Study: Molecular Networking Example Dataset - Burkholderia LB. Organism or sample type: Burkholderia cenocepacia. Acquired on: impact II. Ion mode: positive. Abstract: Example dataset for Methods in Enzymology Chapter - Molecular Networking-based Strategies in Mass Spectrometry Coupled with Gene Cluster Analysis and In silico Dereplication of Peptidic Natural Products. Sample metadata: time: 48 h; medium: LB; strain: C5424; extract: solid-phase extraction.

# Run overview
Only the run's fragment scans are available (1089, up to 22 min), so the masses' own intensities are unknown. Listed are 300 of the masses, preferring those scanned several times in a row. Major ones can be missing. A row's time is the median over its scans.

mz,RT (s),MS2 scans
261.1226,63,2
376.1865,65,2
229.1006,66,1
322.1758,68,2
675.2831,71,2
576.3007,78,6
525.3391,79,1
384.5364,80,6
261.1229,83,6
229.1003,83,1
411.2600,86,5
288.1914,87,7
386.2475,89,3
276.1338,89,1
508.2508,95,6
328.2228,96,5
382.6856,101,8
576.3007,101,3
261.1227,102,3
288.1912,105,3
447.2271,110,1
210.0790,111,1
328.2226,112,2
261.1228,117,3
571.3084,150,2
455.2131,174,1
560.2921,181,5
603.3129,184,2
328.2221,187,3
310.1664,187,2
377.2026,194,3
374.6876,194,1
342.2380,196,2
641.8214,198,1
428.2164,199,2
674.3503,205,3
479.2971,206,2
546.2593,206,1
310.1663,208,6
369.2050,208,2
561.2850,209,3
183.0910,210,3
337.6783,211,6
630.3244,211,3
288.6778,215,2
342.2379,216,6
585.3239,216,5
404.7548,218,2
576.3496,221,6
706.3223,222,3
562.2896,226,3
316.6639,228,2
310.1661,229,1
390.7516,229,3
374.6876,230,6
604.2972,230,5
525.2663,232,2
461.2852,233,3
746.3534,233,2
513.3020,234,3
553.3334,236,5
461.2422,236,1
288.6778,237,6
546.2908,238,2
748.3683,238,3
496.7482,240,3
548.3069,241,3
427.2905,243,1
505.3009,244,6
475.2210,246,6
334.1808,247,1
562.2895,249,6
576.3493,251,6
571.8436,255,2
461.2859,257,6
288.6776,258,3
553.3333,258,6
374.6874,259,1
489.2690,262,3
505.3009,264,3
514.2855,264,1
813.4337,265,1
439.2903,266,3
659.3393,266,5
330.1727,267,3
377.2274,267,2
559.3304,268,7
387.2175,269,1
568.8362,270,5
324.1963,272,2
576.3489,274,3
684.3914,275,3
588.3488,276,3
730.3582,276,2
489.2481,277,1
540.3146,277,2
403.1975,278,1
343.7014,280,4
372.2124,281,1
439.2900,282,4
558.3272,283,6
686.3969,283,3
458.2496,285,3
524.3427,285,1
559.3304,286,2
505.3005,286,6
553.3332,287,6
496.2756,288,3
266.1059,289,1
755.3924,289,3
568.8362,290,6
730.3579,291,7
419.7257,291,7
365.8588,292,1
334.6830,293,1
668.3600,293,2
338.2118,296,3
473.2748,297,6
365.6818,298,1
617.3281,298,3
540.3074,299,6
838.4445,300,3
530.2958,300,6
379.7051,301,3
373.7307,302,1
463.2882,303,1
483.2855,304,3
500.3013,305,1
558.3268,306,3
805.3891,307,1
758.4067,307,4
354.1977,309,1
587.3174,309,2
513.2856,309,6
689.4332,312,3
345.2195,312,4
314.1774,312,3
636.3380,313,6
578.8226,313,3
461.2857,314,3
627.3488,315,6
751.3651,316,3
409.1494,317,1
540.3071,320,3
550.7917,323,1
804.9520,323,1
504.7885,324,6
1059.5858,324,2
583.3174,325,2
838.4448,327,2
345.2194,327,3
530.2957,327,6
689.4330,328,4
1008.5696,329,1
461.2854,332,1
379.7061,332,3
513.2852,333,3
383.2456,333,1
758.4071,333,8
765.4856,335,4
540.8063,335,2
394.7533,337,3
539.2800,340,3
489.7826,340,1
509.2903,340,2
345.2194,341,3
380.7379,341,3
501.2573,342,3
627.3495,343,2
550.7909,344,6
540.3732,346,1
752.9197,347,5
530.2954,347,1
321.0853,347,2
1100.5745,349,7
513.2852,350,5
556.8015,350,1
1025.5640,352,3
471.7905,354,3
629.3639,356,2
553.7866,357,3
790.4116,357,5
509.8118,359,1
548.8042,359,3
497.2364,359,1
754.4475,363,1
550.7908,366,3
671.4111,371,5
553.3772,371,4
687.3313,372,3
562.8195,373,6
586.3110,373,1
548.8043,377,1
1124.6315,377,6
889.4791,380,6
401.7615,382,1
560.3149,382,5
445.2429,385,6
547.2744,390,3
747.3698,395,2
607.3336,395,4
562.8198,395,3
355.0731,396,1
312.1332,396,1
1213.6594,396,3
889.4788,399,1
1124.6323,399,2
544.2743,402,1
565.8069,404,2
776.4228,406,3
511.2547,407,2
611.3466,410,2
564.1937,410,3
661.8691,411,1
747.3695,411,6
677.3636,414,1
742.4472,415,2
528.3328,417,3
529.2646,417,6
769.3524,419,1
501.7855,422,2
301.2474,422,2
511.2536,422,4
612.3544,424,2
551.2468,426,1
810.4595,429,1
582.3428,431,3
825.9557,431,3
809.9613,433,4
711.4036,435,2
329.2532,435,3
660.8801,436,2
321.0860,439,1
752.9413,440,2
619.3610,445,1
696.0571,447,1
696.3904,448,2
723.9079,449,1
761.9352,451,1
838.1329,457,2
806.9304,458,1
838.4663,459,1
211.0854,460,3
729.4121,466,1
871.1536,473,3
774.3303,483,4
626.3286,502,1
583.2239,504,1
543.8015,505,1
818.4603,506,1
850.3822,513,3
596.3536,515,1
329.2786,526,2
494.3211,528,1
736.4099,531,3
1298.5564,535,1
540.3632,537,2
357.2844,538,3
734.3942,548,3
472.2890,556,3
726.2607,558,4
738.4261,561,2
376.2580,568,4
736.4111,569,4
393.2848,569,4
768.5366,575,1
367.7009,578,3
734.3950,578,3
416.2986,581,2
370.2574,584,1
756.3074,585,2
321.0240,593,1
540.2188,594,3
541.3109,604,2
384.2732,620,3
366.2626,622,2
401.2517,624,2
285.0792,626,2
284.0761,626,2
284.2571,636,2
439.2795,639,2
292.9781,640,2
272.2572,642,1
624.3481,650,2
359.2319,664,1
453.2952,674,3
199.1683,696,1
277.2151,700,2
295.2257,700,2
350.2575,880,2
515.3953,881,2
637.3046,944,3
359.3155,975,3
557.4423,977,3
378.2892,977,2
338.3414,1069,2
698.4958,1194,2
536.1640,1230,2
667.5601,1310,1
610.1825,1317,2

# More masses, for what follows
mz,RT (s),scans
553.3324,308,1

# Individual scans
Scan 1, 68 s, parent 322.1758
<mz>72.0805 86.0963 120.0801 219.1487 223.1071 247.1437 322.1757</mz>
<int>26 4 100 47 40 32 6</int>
Likely Val-Phe-Gly, CC(C)C(N)C(=O)NC(Cc1ccccc1)C(=O)NCC(=O)O or a close isomer (C16H23N3O4, [M+H]+).
Assigned peaks:
- 72.0805 C4H10N+
- 120.0801 C8H10N+
- 219.1487 C13H19N2O+
- 223.1071 C11H15N2O3+ (C5H9NO lost)
- 247.1437 C14H19N2O2+ (C2H5NO2 lost)
- 322.1757 C16H24N3O4+ precursor

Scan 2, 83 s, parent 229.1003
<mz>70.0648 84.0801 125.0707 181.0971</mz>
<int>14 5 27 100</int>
[M+H]+ of C10H16N2O2S; a weak lead is cyclo(methionylpropyl), CSCCC1NC(=O)C2CCCN2C1=O or something close to it.
Assigned peaks:
- 70.0648 C4H8N+
- 84.0801 C5H10N+
- 125.0707 C6H9N2O+
- 181.0971 C9H13N2O2+ (CH4S lost)

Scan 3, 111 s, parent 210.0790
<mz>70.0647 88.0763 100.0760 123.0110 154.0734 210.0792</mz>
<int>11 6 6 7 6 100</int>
C7H15NO4S, seen as [M+H]+; assigned to 3[N-Morpholino]propane sulfonic acid, O=S(=O)(O)CCCN1CCOCC1.
Ranked candidates for C7H15NO4S [M+H]+:
- 3[N-Morpholino]propane sulfonic acid, O=S(=O)(O)CCCN1CCOCC1 (0.91)
- not listed (0.09)
Assigned peaks:
- 70.0647 C4H8N+
- 88.0763 C4H10NO+
- 100.0760 C5H10NO+ methylene-morpholinium
- 123.0110 C3H7O3S+ (C4H9NO lost)
- 210.0792 C7H16NO4S+ precursor

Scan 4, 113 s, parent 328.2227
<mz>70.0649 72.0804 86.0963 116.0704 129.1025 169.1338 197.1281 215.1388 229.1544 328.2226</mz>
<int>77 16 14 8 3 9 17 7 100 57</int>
[M+H]+ of C16H29N3O4; a weak lead is Diprotin B, CC(C)CC(NC(=O)C1CCCN1C(=O)C(N)C(C)C)C(=O)O or something close to it. Likely class: Carboxylic acids and derivatives.
Ranked candidates for C16H29N3O4 [M+H]+:
- Diprotin B, CC(C)CC(NC(=O)C1CCCN1C(=O)C(N)C(C)C)C(=O)O (0.30)
- CCC(C)C(NC(=O)C1CCCN1C(=O)C(N)C(C)C)C(=O)O (0.11)
- not listed (0.59)
Assigned peaks:
- 70.0649 C4H8N+
- 72.0804 C4H10N+
- 86.0963 C5H12N+
- 116.0704 C5H10NO2+
- 169.1338 C9H17N2O+
- 197.1281 C10H17N2O2+
- 215.1388 C10H19N2O3+
- 229.1544 C11H21N2O3+ (C5H9NO lost)
- 328.2226 C16H30N3O4+ precursor

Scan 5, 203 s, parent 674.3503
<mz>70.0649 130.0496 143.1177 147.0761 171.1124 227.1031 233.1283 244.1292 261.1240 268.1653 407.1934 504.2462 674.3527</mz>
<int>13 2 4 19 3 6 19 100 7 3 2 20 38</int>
[M+H]+ of C32H47N7O9; a weak lead is CC(N)C(=O)NC(C(=O)N1CCCC1C(=O)NC(Cc1ccc(O)cc1)C(=O)N1CCCC1C(=O)NC(CCC(N)=O)C(=O)O)C(C)C or something close to it.
Assigned peaks:
- 70.0649 C4H8N+
- 147.0761 C5H11N2O3+
- 233.1283 C13H17N2O2+
- 674.3527 C32H48N7O9+ precursor

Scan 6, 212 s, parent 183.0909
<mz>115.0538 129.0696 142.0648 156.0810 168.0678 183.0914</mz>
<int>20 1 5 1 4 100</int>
C12H10N2, seen as [M+H]+; assigned to Harman, Cc1nccc2c1[nH]c1ccccc12. Likely class: Harmala alkaloids.
Ranked candidates for C12H10N2 [M+H]+:
- Harman, Cc1nccc2c1[nH]c1ccccc12 (0.92)
- not listed (0.08)
Assigned peaks:
- 115.0538 C9H7+ (C3H4N2 lost)
- 142.0648 C10H8N+ (C2H3N lost)
- 156.0810 C11H10N+ (HCN lost)
- 183.0914 C12H11N2+ precursor

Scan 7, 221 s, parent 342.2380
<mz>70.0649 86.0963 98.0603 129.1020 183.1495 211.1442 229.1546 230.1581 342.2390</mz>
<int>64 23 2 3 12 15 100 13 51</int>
[M+H]+, C17H31N3O4, CCC(C)C(N)C(=O)N1CCCC1C(=O)NC(C(=O)O)C(C)CC, diprotin A [level 2] Regioisomers cannot be ruled out by MS2.
Assigned peaks:
- 70.0649 C4H8N+
- 86.0963 C5H12N+
- 98.0603 C5H8NO+
- 129.1020 C6H13N2O+
- 183.1495 C10H19N2O+
- 211.1442 C11H19N2O2+
- 229.1546 C11H21N2O3+
- 342.2390 C17H32N3O4+ precursor

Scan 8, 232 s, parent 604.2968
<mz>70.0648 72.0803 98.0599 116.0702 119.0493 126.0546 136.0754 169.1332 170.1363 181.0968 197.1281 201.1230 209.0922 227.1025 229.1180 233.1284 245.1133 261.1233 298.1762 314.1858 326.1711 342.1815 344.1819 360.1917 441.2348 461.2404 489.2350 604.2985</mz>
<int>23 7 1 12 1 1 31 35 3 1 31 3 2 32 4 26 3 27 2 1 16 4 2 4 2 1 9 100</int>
Likely beta-casochemotide-1, CC(C)C(NC(=O)C1CCCN1C(=O)C(N)Cc1ccc(O)cc1)C(=O)NC(CCC(=O)O)C(=O)N1CCCC1C(=O)O or a close isomer (C29H41N5O9, [M+H]+).
Assigned peaks:
- 70.0648 C4H8N+
- 72.0803 C4H10N+
- 98.0599 C5H8NO+
- 116.0702 C5H10NO2+
- 126.0546 C6H8NO2+
- 136.0754 C8H10NO+
- 169.1332 C9H17N2O+
- 197.1281 C10H17N2O2+
- 201.1230 C9H17N2O3+
- 209.0922 C10H13N2O3+
- 227.1025 C10H15N2O4+
- 229.1180 C10H17N2O4+
- 233.1284 C13H17N2O2+
- 245.1133 C10H17N2O5+
- 261.1233 C14H17N2O3+
- 342.1815 C19H24N3O3+
- 489.2350 C24H33N4O7+
- 604.2985 C29H42N5O9+ precursor

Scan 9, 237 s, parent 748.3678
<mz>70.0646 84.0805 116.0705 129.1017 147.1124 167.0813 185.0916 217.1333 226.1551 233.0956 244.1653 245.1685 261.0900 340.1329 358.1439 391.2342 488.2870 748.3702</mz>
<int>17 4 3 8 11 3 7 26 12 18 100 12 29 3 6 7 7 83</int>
Likely CSCCC(NC(=O)C(N)CCC(=O)O)C(=O)N1CCCC1C(=O)NC(Cc1ccccc1)C(=O)N1CCCC1C(=O)NC(CCCCN)C(=O)O or a close isomer (C35H53N7O9S, [M+H]+). Likely class: Polypeptides.
Assigned peaks:
- 70.0646 C4H8N+
- 129.1017 C6H13N2O+
- 147.1124 C6H15N2O2+
- 185.0916 C8H13N2O3+
- 217.1333 C13H17N2O+
- 226.1551 C11H20N3O2+
- 244.1653 C11H22N3O3+

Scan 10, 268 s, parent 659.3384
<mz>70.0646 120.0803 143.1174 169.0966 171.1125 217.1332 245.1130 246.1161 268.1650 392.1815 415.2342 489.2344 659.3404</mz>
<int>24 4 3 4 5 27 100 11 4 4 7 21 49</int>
Likely CC(NC(=O)C(N)C(C)C)C(=O)N1CCCC1C(=O)NC(Cc1ccccc1)C(=O)N1CCCC1C(=O)NC(CCC(=O)O)C(=O)O or a close isomer (C32H46N6O9, [M+H]+). Likely class: Carboxylic acids and derivatives.
Assigned peaks:
- 70.0646 C4H8N+
- 169.0966 C8H13N2O2+
- 171.1125 C8H15N2O2+
- 217.1332 C13H17N2O+
- 268.1650 C13H22N3O3+
- 659.3404 C32H47N6O9+ precursor

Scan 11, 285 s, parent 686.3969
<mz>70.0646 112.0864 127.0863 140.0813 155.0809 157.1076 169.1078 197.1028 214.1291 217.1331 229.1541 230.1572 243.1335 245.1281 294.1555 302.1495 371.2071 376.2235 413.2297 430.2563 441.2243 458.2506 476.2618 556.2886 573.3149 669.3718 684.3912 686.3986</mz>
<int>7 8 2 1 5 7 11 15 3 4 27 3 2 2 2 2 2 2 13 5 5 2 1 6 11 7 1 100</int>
[M+H]+ of C33H51N9O7; a weak lead is CCC(C)C(NC(=O)C1CCCN1C(=O)C(Cc1ccccc1)NC(=O)C1CCCN1C(=O)CNC(=O)C(N)CCCNC(=N)N)C(=O)O or something close to it.
Assigned peaks:
- 70.0646 C4H8N+
- 112.0864 C5H10N3+
- 127.0863 C6H11N2O+
- 140.0813 C6H10N3O+
- 155.0809 C7H11N2O2+
- 157.1076 C6H13N4O+
- 169.1078 C7H13N4O+
- 214.1291 C8H16N5O2+
- 217.1331 C13H17N2O+
- 229.1541 C11H21N2O3+
- 669.3718 C33H49N8O7+ (NH3 lost)

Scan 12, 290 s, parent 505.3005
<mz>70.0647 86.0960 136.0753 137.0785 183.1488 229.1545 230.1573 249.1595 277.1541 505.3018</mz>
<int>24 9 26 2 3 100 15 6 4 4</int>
[M+H]+ of C26H40N4O6; a weak lead is CCC(C)C(NC(=O)C1CCCN1C(=O)C(NC(=O)C(N)Cc1ccc(O)cc1)C(C)CC)C(=O)O or something close to it.
Assigned peaks:
- 70.0647 C4H8N+
- 86.0960 C5H12N+
- 136.0753 C8H10NO+
- 229.1545 C11H21N2O3+
- 249.1595 C14H21N2O2+
- 505.3018 C26H41N4O6+ precursor

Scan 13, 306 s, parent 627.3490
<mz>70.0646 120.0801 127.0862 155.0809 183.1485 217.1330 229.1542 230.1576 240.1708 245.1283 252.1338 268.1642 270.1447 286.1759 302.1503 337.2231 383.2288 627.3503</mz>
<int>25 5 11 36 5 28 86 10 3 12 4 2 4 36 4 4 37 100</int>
Likely Isoleucine, L-prolyl-phenylalanyl-prolylglycyl-prolyl-, CCC(C)C(NC(=O)C1CCCN1C(=O)CNC(=O)C1CCCN1C(=O)C(Cc1ccccc1)NC(=O)C1CCCN1)C(=O)O or a close isomer (C32H46N6O7, [M+H]+).
Assigned peaks:
- 70.0646 C4H8N+
- 120.0801 C8H10N+
- 127.0862 C6H11N2O+
- 155.0809 C7H11N2O2+
- 183.1485 C10H19N2O+
- 217.1330 C13H17N2O+
- 229.1542 C11H21N2O3+
- 245.1283 C14H17N2O2+
- 252.1338 C12H18N3O3+
- 270.1447 C12H20N3O4+
- 286.1759 C13H24N3O4+
- 627.3503 C32H47N6O7+ precursor

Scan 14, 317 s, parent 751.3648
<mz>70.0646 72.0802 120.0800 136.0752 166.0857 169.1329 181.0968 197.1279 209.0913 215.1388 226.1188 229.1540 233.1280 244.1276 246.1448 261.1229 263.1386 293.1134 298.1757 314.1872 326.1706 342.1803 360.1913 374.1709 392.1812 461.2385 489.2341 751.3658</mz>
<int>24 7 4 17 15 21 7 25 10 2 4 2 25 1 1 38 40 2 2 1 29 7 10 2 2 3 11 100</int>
Likely CC(C)C(NC(=O)C1CCCN1C(=O)C(N)Cc1ccc(O)cc1)C(=O)NC(CCC(=O)O)C(=O)N1CCCC1C(=O)NC(Cc1ccccc1)C(=O)O or a close isomer (C38H50N6O10, [M+H]+).
Assigned peaks:
- 70.0646 C4H8N+
- 72.0802 C4H10N+
- 120.0800 C8H10N+
- 136.0752 C8H10NO+
- 166.0857 C9H12NO2+
- 169.1329 C9H17N2O+
- 181.0968 C9H13N2O2+
- 197.1279 C10H17N2O2+
- 209.0913 C10H13N2O3+
- 215.1388 C10H19N2O3+
- 226.1188 C10H16N3O3+
- 229.1540 C11H21N2O3+
- 233.1280 C13H17N2O2+
- 261.1229 C14H17N2O3+
- 263.1386 C14H19N2O3+
- 298.1757 C14H24N3O4+
- 342.1803 C19H24N3O3+
- 751.3658 C38H51N6O10+ precursor

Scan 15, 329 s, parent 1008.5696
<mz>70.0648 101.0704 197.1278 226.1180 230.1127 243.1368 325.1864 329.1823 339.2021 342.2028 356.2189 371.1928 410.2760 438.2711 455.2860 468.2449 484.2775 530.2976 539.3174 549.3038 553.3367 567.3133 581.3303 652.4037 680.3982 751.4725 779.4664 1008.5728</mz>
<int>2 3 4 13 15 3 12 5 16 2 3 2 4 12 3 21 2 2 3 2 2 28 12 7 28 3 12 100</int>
[M+H]+ of C46H77N11O14; a weak lead is CCC(C)C(NC(=O)C(CCC(=O)O)NC(=O)C(CC(C)C)NC(=O)C(CCC(N)=O)NC(=O)C1CCCN1C(=O)C(N)C(C)C)C(=O)NC(C(=O)N1CCCC1C(=O)NC(CC(N)=O)C(=O)O)C(C)C or something close to it.
Ranked candidates for C46H77N11O14 [M+H]+:
- CCC(C)C(NC(=O)C(CCC(=O)O)NC(=O)C(CC(C)C)NC(=O)C(CCC(N)=O)NC(=O)C1CCCN1C(=O)C(N)C(C)C)C(=O)NC(C(=O)N1CCCC1C(=O)NC(CC(N)=O)C(=O)O)C(C)C (0.26)
- not listed (0.74)
Assigned peaks:
- 70.0648 C4H8N+
- 101.0704 C4H9N2O+
- 197.1278 C10H17N2O2+
- 226.1180 C10H16N3O3+
- 1008.5728 C46H78N11O14+ precursor

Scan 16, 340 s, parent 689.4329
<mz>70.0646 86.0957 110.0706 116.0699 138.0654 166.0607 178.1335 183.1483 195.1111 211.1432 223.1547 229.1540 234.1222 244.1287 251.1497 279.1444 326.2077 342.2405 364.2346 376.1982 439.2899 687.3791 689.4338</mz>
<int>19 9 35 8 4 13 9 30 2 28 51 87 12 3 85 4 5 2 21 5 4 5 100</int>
[M+H]+ of C34H56N8O7; a weak lead is CC(C)CC(N)C(=O)NC(Cc1cnc[nH]1)C(=O)NC(CC(C)C)C(=O)N1CCCC1C(=O)NC(CC(C)C)C(=O)N1CCCC1C(=O)O or something close to it.
Assigned peaks:
- 70.0646 C4H8N+
- 86.0957 C5H12N+
- 110.0706 C5H8N3+
- 116.0699 C5H10NO2+
- 138.0654 C6H8N3O+
- 166.0607 C7H8N3O2+
- 178.1335 C10H16N3+
- 183.1483 C10H19N2O+
- 211.1432 C11H19N2O2+
- 229.1540 C11H21N2O3+
- 234.1222 C12H16N3O2+
- 689.4338 C34H57N8O7+ precursor

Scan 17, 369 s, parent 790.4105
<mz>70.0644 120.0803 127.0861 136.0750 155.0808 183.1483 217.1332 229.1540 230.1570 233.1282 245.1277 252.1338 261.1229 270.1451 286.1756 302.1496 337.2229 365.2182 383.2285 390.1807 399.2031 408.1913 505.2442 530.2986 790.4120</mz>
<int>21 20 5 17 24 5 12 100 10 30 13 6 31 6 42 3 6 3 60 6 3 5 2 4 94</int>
Likely CCC(C)C(NC(=O)C1CCCN1C(=O)CNC(=O)C1CCCN1C(=O)C(Cc1ccccc1)NC(=O)C1CCCN1C(=O)C(N)Cc1ccc(O)cc1)C(=O)O or a close isomer (C41H55N7O9, [M+H]+).
Assigned peaks:
- 70.0644 C4H8N+
- 120.0803 C8H10N+
- 127.0861 C6H11N2O+
- 136.0750 C8H10NO+
- 155.0808 C7H11N2O2+
- 183.1483 C10H19N2O+
- 217.1332 C13H17N2O+
- 229.1540 C11H21N2O3+
- 233.1282 C13H17N2O2+
- 245.1277 C14H17N2O2+
- 252.1338 C12H18N3O3+
- 261.1229 C14H17N2O3+
- 790.4120 C41H56N7O9+ precursor

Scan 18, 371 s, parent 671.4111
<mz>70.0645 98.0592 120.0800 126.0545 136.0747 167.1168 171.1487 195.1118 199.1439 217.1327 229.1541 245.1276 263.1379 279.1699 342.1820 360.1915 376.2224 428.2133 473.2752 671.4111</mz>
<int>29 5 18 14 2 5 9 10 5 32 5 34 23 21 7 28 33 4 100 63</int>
[M+H]+ of C35H54N6O7; a weak lead is CC(C)CC(NC(=O)C(Cc1ccccc1)NC(=O)C1CCCN1C(=O)C1CCCN1C(=O)C(NC(=O)C(N)C(C)C)C(C)C)C(=O)O or something close to it.
Assigned peaks:
- 70.0645 C4H8N+
- 98.0592 C5H8NO+
- 120.0800 C8H10N+
- 126.0545 C6H8NO2+
- 167.1168 C9H15N2O+
- 171.1487 C9H19N2O+
- 195.1118 C10H15N2O2+
- 199.1439 C10H19N2O2+
- 217.1327 C13H17N2O+
- 229.1541 C11H21N2O3+
- 245.1276 C14H17N2O2+
- 263.1379 C14H19N2O3+
- 279.1699 C15H23N2O3+
- 473.2752 C25H37N4O5+
- 671.4111 C35H55N6O7+ precursor

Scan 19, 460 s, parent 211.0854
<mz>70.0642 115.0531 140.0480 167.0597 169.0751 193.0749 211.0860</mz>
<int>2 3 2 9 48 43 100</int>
[M+H]+ of C13H10N2O, probably 1-acetyl beta carboline, CC(=O)c1nccc2c1[nH]c1ccccc12.
Ranked candidates for C13H10N2O [M+H]+:
- 1-acetyl beta carboline, CC(=O)c1nccc2c1[nH]c1ccccc12 (0.74)
- 1-(3H-benzo[e]benzimidazol-2-yl)ethanone, CC(=O)c1nc2c(ccc3ccccc32)[nH]1 (0.05)
- not listed (0.21)
Assigned peaks:
- 115.0531 C9H7+ (C4H4N2O lost)
- 140.0480 C10H6N+ (C3H5NO lost)
- 167.0597 C11H7N2+ (C2H4O lost)
- 169.0751 C11H9N2+ (C2H2O lost)
- 193.0749 C13H9N2+ (H2O lost)
- 211.0860 C13H11N2O+ precursor

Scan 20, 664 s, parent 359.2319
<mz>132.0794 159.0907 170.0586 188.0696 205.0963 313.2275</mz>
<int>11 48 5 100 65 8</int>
Neutral formula C21H30N2O3 ([M+H]+); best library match C10:0 N-Acyl Tryptophan, SMILES CCCCCCCCCC(=O)NC(Cc1c[nH]c2ccccc12)C(=O)O. Stereochemistry is not determined.
Assigned peaks:
- 132.0794 C9H10N+
- 159.0907 C10H11N2+ tryptophan immonium
- 170.0586 C11H8NO+
- 188.0696 C11H10NO2+
- 205.0963 C11H13N2O2+
- 313.2275 C20H29N2O+ (CH2O2 lost)

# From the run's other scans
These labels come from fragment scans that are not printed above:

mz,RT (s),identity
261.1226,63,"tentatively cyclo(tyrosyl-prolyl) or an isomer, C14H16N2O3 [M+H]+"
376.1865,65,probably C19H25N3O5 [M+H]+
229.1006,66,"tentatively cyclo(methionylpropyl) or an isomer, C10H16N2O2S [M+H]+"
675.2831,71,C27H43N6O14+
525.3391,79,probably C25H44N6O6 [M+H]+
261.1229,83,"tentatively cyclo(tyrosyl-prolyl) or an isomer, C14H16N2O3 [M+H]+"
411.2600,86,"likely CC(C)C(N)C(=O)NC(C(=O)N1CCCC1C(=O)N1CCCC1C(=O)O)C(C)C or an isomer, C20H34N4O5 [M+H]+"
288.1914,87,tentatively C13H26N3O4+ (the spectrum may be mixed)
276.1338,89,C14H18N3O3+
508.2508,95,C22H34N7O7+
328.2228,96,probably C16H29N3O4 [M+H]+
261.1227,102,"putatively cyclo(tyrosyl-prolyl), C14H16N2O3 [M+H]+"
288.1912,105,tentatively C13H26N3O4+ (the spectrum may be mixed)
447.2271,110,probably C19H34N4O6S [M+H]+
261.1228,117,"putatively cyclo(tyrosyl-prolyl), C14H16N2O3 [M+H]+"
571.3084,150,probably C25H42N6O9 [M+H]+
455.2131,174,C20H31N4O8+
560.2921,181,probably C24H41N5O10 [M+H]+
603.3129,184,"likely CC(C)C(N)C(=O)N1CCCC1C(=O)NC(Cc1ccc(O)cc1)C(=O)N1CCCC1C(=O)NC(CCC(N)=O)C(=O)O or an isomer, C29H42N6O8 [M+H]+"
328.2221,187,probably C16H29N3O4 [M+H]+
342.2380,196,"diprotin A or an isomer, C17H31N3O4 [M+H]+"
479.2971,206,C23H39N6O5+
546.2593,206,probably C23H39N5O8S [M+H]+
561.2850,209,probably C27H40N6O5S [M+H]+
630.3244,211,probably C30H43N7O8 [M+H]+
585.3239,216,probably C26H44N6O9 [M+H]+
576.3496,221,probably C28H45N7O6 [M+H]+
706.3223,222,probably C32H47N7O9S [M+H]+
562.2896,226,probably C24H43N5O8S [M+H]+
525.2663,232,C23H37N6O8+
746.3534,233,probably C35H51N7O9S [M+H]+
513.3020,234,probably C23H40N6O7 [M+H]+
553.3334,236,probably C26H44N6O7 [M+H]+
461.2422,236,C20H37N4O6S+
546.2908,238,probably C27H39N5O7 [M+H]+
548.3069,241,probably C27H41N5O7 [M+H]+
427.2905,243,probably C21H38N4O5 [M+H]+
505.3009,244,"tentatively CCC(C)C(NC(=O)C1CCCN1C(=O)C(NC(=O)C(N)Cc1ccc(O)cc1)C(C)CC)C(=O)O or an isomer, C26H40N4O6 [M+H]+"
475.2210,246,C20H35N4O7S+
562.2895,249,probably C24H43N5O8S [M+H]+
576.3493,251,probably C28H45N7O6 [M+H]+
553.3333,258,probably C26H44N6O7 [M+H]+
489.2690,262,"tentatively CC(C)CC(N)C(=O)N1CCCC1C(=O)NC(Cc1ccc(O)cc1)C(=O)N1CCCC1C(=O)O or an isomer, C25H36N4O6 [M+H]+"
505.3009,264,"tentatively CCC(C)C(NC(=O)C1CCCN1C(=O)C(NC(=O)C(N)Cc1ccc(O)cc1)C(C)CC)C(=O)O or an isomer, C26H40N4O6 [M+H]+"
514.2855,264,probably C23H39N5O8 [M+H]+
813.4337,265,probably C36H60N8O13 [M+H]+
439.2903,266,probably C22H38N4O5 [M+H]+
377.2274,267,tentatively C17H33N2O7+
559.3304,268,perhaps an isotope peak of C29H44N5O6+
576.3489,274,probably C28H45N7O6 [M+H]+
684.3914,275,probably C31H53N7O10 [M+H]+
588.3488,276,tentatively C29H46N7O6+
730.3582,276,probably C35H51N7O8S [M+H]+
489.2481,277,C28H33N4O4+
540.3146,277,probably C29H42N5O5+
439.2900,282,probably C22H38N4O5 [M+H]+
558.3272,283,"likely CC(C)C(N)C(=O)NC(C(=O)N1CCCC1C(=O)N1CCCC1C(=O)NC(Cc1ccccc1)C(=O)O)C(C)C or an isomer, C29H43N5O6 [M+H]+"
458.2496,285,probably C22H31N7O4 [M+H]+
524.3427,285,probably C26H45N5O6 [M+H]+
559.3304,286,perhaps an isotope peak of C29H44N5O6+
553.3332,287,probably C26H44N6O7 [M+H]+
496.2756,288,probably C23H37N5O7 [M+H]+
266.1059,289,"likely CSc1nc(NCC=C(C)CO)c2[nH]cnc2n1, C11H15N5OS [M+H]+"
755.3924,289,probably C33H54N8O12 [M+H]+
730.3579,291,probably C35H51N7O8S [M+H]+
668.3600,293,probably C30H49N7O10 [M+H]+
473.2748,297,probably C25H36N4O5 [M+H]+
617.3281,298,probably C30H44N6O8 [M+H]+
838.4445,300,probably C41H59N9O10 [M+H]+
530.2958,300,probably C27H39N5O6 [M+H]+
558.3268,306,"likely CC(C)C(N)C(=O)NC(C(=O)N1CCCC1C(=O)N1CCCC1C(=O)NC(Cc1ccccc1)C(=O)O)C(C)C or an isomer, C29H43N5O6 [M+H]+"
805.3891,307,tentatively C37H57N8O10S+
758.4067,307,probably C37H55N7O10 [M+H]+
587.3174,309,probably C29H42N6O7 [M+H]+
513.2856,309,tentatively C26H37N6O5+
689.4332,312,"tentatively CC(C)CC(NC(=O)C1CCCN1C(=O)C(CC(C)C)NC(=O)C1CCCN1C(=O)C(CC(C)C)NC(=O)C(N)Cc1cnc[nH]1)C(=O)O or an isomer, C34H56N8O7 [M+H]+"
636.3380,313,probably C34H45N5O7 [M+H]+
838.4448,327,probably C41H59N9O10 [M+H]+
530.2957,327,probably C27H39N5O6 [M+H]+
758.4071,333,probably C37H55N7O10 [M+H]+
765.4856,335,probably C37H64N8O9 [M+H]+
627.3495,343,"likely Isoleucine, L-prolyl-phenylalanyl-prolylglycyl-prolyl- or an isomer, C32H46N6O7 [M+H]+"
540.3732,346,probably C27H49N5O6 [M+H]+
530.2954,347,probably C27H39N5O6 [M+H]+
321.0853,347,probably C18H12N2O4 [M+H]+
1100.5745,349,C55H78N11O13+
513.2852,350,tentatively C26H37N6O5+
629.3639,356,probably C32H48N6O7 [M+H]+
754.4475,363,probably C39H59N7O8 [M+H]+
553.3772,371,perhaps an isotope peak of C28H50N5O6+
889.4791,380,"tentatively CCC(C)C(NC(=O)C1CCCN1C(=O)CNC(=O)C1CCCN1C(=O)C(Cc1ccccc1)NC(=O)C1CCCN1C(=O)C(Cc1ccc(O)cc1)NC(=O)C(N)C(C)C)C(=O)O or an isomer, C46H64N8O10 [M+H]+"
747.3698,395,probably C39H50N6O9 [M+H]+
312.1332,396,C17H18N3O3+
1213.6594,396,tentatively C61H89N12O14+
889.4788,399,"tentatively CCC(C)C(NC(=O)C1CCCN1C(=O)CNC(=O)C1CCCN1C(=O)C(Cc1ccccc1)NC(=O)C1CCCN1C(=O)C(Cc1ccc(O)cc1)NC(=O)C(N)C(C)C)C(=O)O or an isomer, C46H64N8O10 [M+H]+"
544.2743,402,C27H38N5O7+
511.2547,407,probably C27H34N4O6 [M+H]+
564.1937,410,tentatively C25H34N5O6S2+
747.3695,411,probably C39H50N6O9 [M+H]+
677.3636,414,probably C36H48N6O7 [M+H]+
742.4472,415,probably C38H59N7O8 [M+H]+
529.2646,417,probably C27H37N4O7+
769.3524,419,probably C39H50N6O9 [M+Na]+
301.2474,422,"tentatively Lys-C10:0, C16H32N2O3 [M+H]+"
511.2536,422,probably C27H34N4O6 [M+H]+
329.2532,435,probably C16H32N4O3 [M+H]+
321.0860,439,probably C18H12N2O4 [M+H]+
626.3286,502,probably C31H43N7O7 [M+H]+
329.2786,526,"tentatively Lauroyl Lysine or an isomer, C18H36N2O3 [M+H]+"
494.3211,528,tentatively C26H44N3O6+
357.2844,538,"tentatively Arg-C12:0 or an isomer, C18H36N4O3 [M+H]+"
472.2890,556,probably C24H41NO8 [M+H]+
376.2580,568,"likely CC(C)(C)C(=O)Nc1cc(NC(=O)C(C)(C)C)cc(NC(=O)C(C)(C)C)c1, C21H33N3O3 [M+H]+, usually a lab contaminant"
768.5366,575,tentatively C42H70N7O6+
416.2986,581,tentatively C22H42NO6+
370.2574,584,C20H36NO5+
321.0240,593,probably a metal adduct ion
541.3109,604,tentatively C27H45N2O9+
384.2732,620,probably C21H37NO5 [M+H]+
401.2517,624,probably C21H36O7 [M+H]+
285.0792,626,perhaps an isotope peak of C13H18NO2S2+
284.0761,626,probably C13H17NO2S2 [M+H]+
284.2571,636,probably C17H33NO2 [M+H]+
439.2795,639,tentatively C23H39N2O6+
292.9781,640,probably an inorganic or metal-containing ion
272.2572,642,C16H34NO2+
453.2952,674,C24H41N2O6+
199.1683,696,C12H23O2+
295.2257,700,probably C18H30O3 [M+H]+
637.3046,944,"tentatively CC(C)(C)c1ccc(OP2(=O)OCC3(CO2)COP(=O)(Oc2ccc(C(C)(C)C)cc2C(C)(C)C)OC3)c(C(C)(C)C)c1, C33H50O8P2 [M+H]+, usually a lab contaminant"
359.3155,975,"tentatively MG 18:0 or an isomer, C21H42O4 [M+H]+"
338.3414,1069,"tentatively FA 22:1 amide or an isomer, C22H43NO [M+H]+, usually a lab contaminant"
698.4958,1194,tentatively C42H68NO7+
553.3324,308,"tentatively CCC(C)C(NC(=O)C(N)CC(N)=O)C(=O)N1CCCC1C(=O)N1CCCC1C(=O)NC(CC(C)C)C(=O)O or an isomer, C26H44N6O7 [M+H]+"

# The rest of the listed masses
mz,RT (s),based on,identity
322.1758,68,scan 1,"likely Val-Phe-Gly or an isomer, C16H23N3O4 [M+H]+"
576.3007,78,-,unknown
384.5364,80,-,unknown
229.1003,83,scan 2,"tentatively cyclo(methionylpropyl) or an isomer, C10H16N2O2S [M+H]+"
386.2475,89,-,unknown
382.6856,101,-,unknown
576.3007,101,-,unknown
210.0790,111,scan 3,"3[N-Morpholino]propane sulfonic acid, C7H15NO4S [M+H]+, usually a lab contaminant"
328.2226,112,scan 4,"tentatively Diprotin B or an isomer, C16H29N3O4 [M+H]+"
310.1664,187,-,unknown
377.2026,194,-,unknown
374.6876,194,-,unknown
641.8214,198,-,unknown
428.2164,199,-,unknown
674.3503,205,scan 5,"tentatively CC(N)C(=O)NC(C(=O)N1CCCC1C(=O)NC(Cc1ccc(O)cc1)C(=O)N1CCCC1C(=O)NC(CCC(N)=O)C(=O)O)C(C)C or an isomer, C32H47N7O9 [M+H]+"
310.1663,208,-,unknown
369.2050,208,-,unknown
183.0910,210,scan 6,"Harman, C12H10N2 [M+H]+"
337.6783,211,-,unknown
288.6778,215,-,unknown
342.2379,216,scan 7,"putatively diprotin A or an isomer, C17H31N3O4 [M+H]+"
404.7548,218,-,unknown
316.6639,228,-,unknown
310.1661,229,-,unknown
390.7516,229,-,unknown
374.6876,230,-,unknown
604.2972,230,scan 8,"likely beta-casochemotide-1 or an isomer, C29H41N5O9 [M+H]+"
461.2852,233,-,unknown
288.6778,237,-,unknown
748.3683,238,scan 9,"likely CSCCC(NC(=O)C(N)CCC(=O)O)C(=O)N1CCCC1C(=O)NC(Cc1ccccc1)C(=O)N1CCCC1C(=O)NC(CCCCN)C(=O)O or an isomer, C35H53N7O9S [M+H]+"
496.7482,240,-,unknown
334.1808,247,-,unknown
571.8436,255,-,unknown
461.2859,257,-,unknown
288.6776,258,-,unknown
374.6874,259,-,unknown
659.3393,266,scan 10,"likely CC(NC(=O)C(N)C(C)C)C(=O)N1CCCC1C(=O)NC(Cc1ccccc1)C(=O)N1CCCC1C(=O)NC(CCC(=O)O)C(=O)O or an isomer, C32H46N6O9 [M+H]+"
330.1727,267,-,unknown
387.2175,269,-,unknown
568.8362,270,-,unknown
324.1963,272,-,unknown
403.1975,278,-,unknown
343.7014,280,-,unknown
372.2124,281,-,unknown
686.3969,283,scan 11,"tentatively CCC(C)C(NC(=O)C1CCCN1C(=O)C(Cc1ccccc1)NC(=O)C1CCCN1C(=O)CNC(=O)C(N)CCCNC(=N)N)C(=O)O or an isomer, C33H51N9O7 [M+H]+"
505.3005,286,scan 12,"tentatively CCC(C)C(NC(=O)C1CCCN1C(=O)C(NC(=O)C(N)Cc1ccc(O)cc1)C(C)CC)C(=O)O or an isomer, C26H40N4O6 [M+H]+"
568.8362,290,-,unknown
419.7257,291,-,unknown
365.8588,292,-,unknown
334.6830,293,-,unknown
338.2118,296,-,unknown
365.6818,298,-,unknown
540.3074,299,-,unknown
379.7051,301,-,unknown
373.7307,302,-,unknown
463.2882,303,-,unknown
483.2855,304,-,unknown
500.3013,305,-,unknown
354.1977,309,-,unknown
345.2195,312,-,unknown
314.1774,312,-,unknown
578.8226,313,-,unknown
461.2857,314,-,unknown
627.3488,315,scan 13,"likely Isoleucine, L-prolyl-phenylalanyl-prolylglycyl-prolyl- or an isomer, C32H46N6O7 [M+H]+"
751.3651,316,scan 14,"likely CC(C)C(NC(=O)C1CCCN1C(=O)C(N)Cc1ccc(O)cc1)C(=O)NC(CCC(=O)O)C(=O)N1CCCC1C(=O)NC(Cc1ccccc1)C(=O)O or an isomer, C38H50N6O10 [M+H]+"
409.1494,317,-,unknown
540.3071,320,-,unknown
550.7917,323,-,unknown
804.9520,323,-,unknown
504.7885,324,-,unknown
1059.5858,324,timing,probably [2M+H]+ of the molecule that gives 530.2957 (C27H39N5O6)
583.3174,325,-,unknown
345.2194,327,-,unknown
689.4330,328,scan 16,"tentatively CC(C)CC(N)C(=O)NC(Cc1cnc[nH]1)C(=O)NC(CC(C)C)C(=O)N1CCCC1C(=O)NC(CC(C)C)C(=O)N1CCCC1C(=O)O or an isomer, C34H56N8O7 [M+H]+"
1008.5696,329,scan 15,"tentatively CCC(C)C(NC(=O)C(CCC(=O)O)NC(=O)C(CC(C)C)NC(=O)C(CCC(N)=O)NC(=O)C1CCCN1C(=O)C(N)C(C)C)C(=O)NC(C(=O)N1CCCC1C(=O)NC(CC(N)=O)C(=O)O)C(C)C or an isomer, C46H77N11O14 [M+H]+"
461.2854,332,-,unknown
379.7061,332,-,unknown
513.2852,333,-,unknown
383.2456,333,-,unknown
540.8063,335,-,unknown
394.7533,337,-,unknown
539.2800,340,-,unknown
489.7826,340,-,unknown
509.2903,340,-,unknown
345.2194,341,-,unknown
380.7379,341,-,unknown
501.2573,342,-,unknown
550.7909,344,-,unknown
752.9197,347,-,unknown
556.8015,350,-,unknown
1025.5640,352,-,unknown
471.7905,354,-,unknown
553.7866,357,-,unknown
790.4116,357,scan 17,"likely CCC(C)C(NC(=O)C1CCCN1C(=O)CNC(=O)C1CCCN1C(=O)C(Cc1ccccc1)NC(=O)C1CCCN1C(=O)C(N)Cc1ccc(O)cc1)C(=O)O or an isomer, C41H55N7O9 [M+H]+"
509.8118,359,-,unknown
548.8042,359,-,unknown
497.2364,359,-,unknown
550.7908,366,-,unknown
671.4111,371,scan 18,"tentatively CC(C)CC(NC(=O)C(Cc1ccccc1)NC(=O)C1CCCN1C(=O)C1CCCN1C(=O)C(NC(=O)C(N)C(C)C)C(C)C)C(=O)O or an isomer, C35H54N6O7 [M+H]+"
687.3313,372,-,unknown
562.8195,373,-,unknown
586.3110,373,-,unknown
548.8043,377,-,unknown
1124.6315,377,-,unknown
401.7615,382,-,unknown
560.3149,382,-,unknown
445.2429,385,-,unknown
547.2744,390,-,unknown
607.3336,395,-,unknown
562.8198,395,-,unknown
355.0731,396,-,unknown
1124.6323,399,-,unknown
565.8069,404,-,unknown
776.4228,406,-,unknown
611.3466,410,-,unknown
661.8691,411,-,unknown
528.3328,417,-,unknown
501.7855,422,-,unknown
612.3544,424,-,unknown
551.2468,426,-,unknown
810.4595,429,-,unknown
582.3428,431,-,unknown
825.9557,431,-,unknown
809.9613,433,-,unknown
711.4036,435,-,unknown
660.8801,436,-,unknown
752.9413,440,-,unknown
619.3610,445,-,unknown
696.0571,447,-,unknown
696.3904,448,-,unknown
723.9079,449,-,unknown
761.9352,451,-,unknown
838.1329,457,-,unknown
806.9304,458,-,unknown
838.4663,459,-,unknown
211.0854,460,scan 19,"likely 1-acetyl beta carboline, C13H10N2O [M+H]+"
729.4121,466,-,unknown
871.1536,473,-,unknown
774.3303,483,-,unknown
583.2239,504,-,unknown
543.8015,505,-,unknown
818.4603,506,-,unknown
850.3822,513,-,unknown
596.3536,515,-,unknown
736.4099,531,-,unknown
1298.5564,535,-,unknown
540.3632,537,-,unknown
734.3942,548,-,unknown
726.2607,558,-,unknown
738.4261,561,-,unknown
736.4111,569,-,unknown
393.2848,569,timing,"probably [M+NH4]+ of the molecule that gives 376.2580 (C21H33N3O3), usually a lab contaminant"
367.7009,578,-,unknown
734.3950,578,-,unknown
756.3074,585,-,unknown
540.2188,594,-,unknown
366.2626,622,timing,probably [M+H-H2O]+ of the molecule that gives 384.2732 (C21H37NO5)
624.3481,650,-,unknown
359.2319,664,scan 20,"putatively C10:0 N-Acyl Tryptophan, C21H30N2O3 [M+H]+"
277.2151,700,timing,probably [M+H-H2O]+ of the molecule that gives 295.2257 (C18H30O3)
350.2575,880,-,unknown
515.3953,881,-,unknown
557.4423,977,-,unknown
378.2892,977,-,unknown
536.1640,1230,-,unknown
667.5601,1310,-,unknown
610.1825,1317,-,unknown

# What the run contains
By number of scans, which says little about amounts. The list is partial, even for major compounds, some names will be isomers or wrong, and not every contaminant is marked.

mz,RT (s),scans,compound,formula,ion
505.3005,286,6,tentatively CCC(C)C(NC(=O)C1CCCN1C(=O)C(NC(=O)C(N)Cc1ccc(O)cc1)C(C)CC)C(=O)O or an isomer,C26H40N4O6,[M+H]+
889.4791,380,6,tentatively CCC(C)C(NC(=O)C1CCCN1C(=O)CNC(=O)C1CCCN1C(=O)C(Cc1ccccc1)NC(=O)C1CCCN1C(=O)C(Cc1ccc(O)cc1)NC(=O)C(N)C(C)C)C(=O)O or an isomer,C46H64N8O10,[M+H]+
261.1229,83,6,tentatively cyclo(tyrosyl-prolyl) or an isomer,C14H16N2O3,[M+H]+
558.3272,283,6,likely CC(C)C(N)C(=O)NC(C(=O)N1CCCC1C(=O)N1CCCC1C(=O)NC(Cc1ccccc1)C(=O)O)C(C)C or an isomer,C29H43N5O6,[M+H]+
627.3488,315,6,"likely Isoleucine, L-prolyl-phenylalanyl-prolylglycyl-prolyl- or an isomer",C32H46N6O7,[M+H]+
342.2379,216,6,putatively diprotin A or an isomer,C17H31N3O4,[M+H]+
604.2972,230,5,likely beta-casochemotide-1 or an isomer,C29H41N5O9,[M+H]+
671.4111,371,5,tentatively CC(C)CC(NC(=O)C(Cc1ccccc1)NC(=O)C1CCCN1C(=O)C1CCCN1C(=O)C(NC(=O)C(N)C(C)C)C(C)C)C(=O)O or an isomer,C35H54N6O7,[M+H]+
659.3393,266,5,likely CC(NC(=O)C(N)C(C)C)C(=O)N1CCCC1C(=O)NC(Cc1ccccc1)C(=O)N1CCCC1C(=O)NC(CCC(=O)O)C(=O)O or an isomer,C32H46N6O9,[M+H]+
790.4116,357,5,likely CCC(C)C(NC(=O)C1CCCN1C(=O)CNC(=O)C1CCCN1C(=O)C(Cc1ccccc1)NC(=O)C1CCCN1C(=O)C(N)Cc1ccc(O)cc1)C(=O)O or an isomer,C41H55N7O9,[M+H]+
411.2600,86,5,likely CC(C)C(N)C(=O)NC(C(=O)N1CCCC1C(=O)N1CCCC1C(=O)O)C(C)C or an isomer,C20H34N4O5,[M+H]+
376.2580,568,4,"likely CC(C)(C)C(=O)Nc1cc(NC(=O)C(C)(C)C)cc(NC(=O)C(C)(C)C)c1, usually a lab contaminant",C21H33N3O3,[M+H]+
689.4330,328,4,tentatively CC(C)CC(N)C(=O)NC(Cc1cnc[nH]1)C(=O)NC(CC(C)C)C(=O)N1CCCC1C(=O)NC(CC(C)C)C(=O)N1CCCC1C(=O)O or an isomer,C34H56N8O7,[M+H]+
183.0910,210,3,Harman,C12H10N2,[M+H]+
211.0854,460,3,likely 1-acetyl beta carboline,C13H10N2O,[M+H]+
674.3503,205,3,tentatively CC(N)C(=O)NC(C(=O)N1CCCC1C(=O)NC(Cc1ccc(O)cc1)C(=O)N1CCCC1C(=O)NC(CCC(N)=O)C(=O)O)C(C)C or an isomer,C32H47N7O9,[M+H]+
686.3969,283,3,tentatively CCC(C)C(NC(=O)C1CCCN1C(=O)C(Cc1ccccc1)NC(=O)C1CCCN1C(=O)CNC(=O)C(N)CCCNC(=N)N)C(=O)O or an isomer,C33H51N9O7,[M+H]+
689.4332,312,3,tentatively CC(C)CC(NC(=O)C1CCCN1C(=O)C(CC(C)C)NC(=O)C1CCCN1C(=O)C(CC(C)C)NC(=O)C(N)Cc1cnc[nH]1)C(=O)O or an isomer,C34H56N8O7,[M+H]+
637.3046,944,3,"tentatively CC(C)(C)c1ccc(OP2(=O)OCC3(CO2)COP(=O)(Oc2ccc(C(C)(C)C)cc2C(C)(C)C)OC3)c(C(C)(C)C)c1, usually a lab contaminant",C33H50O8P2,[M+H]+
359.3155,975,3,tentatively MG 18:0 or an isomer,C21H42O4,[M+H]+
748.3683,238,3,likely CSCCC(NC(=O)C(N)CCC(=O)O)C(=O)N1CCCC1C(=O)NC(Cc1ccccc1)C(=O)N1CCCC1C(=O)NC(CCCCN)C(=O)O or an isomer,C35H53N7O9S,[M+H]+
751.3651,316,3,likely CC(C)C(NC(=O)C1CCCN1C(=O)C(N)Cc1ccc(O)cc1)C(=O)NC(CCC(=O)O)C(=O)N1CCCC1C(=O)NC(Cc1ccccc1)C(=O)O or an isomer,C38H50N6O10,[M+H]+
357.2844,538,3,tentatively Arg-C12:0 or an isomer,C18H36N4O3,[M+H]+
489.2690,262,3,tentatively CC(C)CC(N)C(=O)N1CCCC1C(=O)NC(Cc1ccc(O)cc1)C(=O)N1CCCC1C(=O)O or an isomer,C25H36N4O6,[M+H]+
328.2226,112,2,tentatively Diprotin B or an isomer,C16H29N3O4,[M+H]+
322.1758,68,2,likely Val-Phe-Gly or an isomer,C16H23N3O4,[M+H]+
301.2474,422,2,tentatively Lys-C10:0,C16H32N2O3,[M+H]+
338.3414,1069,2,"tentatively FA 22:1 amide or an isomer, usually a lab contaminant",C22H43NO,[M+H]+
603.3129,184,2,likely CC(C)C(N)C(=O)N1CCCC1C(=O)NC(Cc1ccc(O)cc1)C(=O)N1CCCC1C(=O)NC(CCC(N)=O)C(=O)O or an isomer,C29H42N6O8,[M+H]+
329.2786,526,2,tentatively Lauroyl Lysine or an isomer,C18H36N2O3,[M+H]+
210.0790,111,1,"3[N-Morpholino]propane sulfonic acid, usually a lab contaminant",C7H15NO4S,[M+H]+
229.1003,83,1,tentatively cyclo(methionylpropyl) or an isomer,C10H16N2O2S,[M+H]+
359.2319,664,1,putatively C10:0 N-Acyl Tryptophan,C21H30N2O3,[M+H]+
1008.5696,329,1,tentatively CCC(C)C(NC(=O)C(CCC(=O)O)NC(=O)C(CC(C)C)NC(=O)C(CCC(N)=O)NC(=O)C1CCCN1C(=O)C(N)C(C)C)C(=O)NC(C(=O)N1CCCC1C(=O)NC(CC(N)=O)C(=O)O)C(C)C or an isomer,C46H77N11O14,[M+H]+
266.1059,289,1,likely CSc1nc(NCC=C(C)CO)c2[nH]cnc2n1,C11H15N5OS,[M+H]+
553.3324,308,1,tentatively CCC(C)C(NC(=O)C(N)CC(N)=O)C(=O)N1CCCC1C(=O)N1CCCC1C(=O)NC(CC(C)C)C(=O)O or an isomer,C26H44N6O7,[M+H]+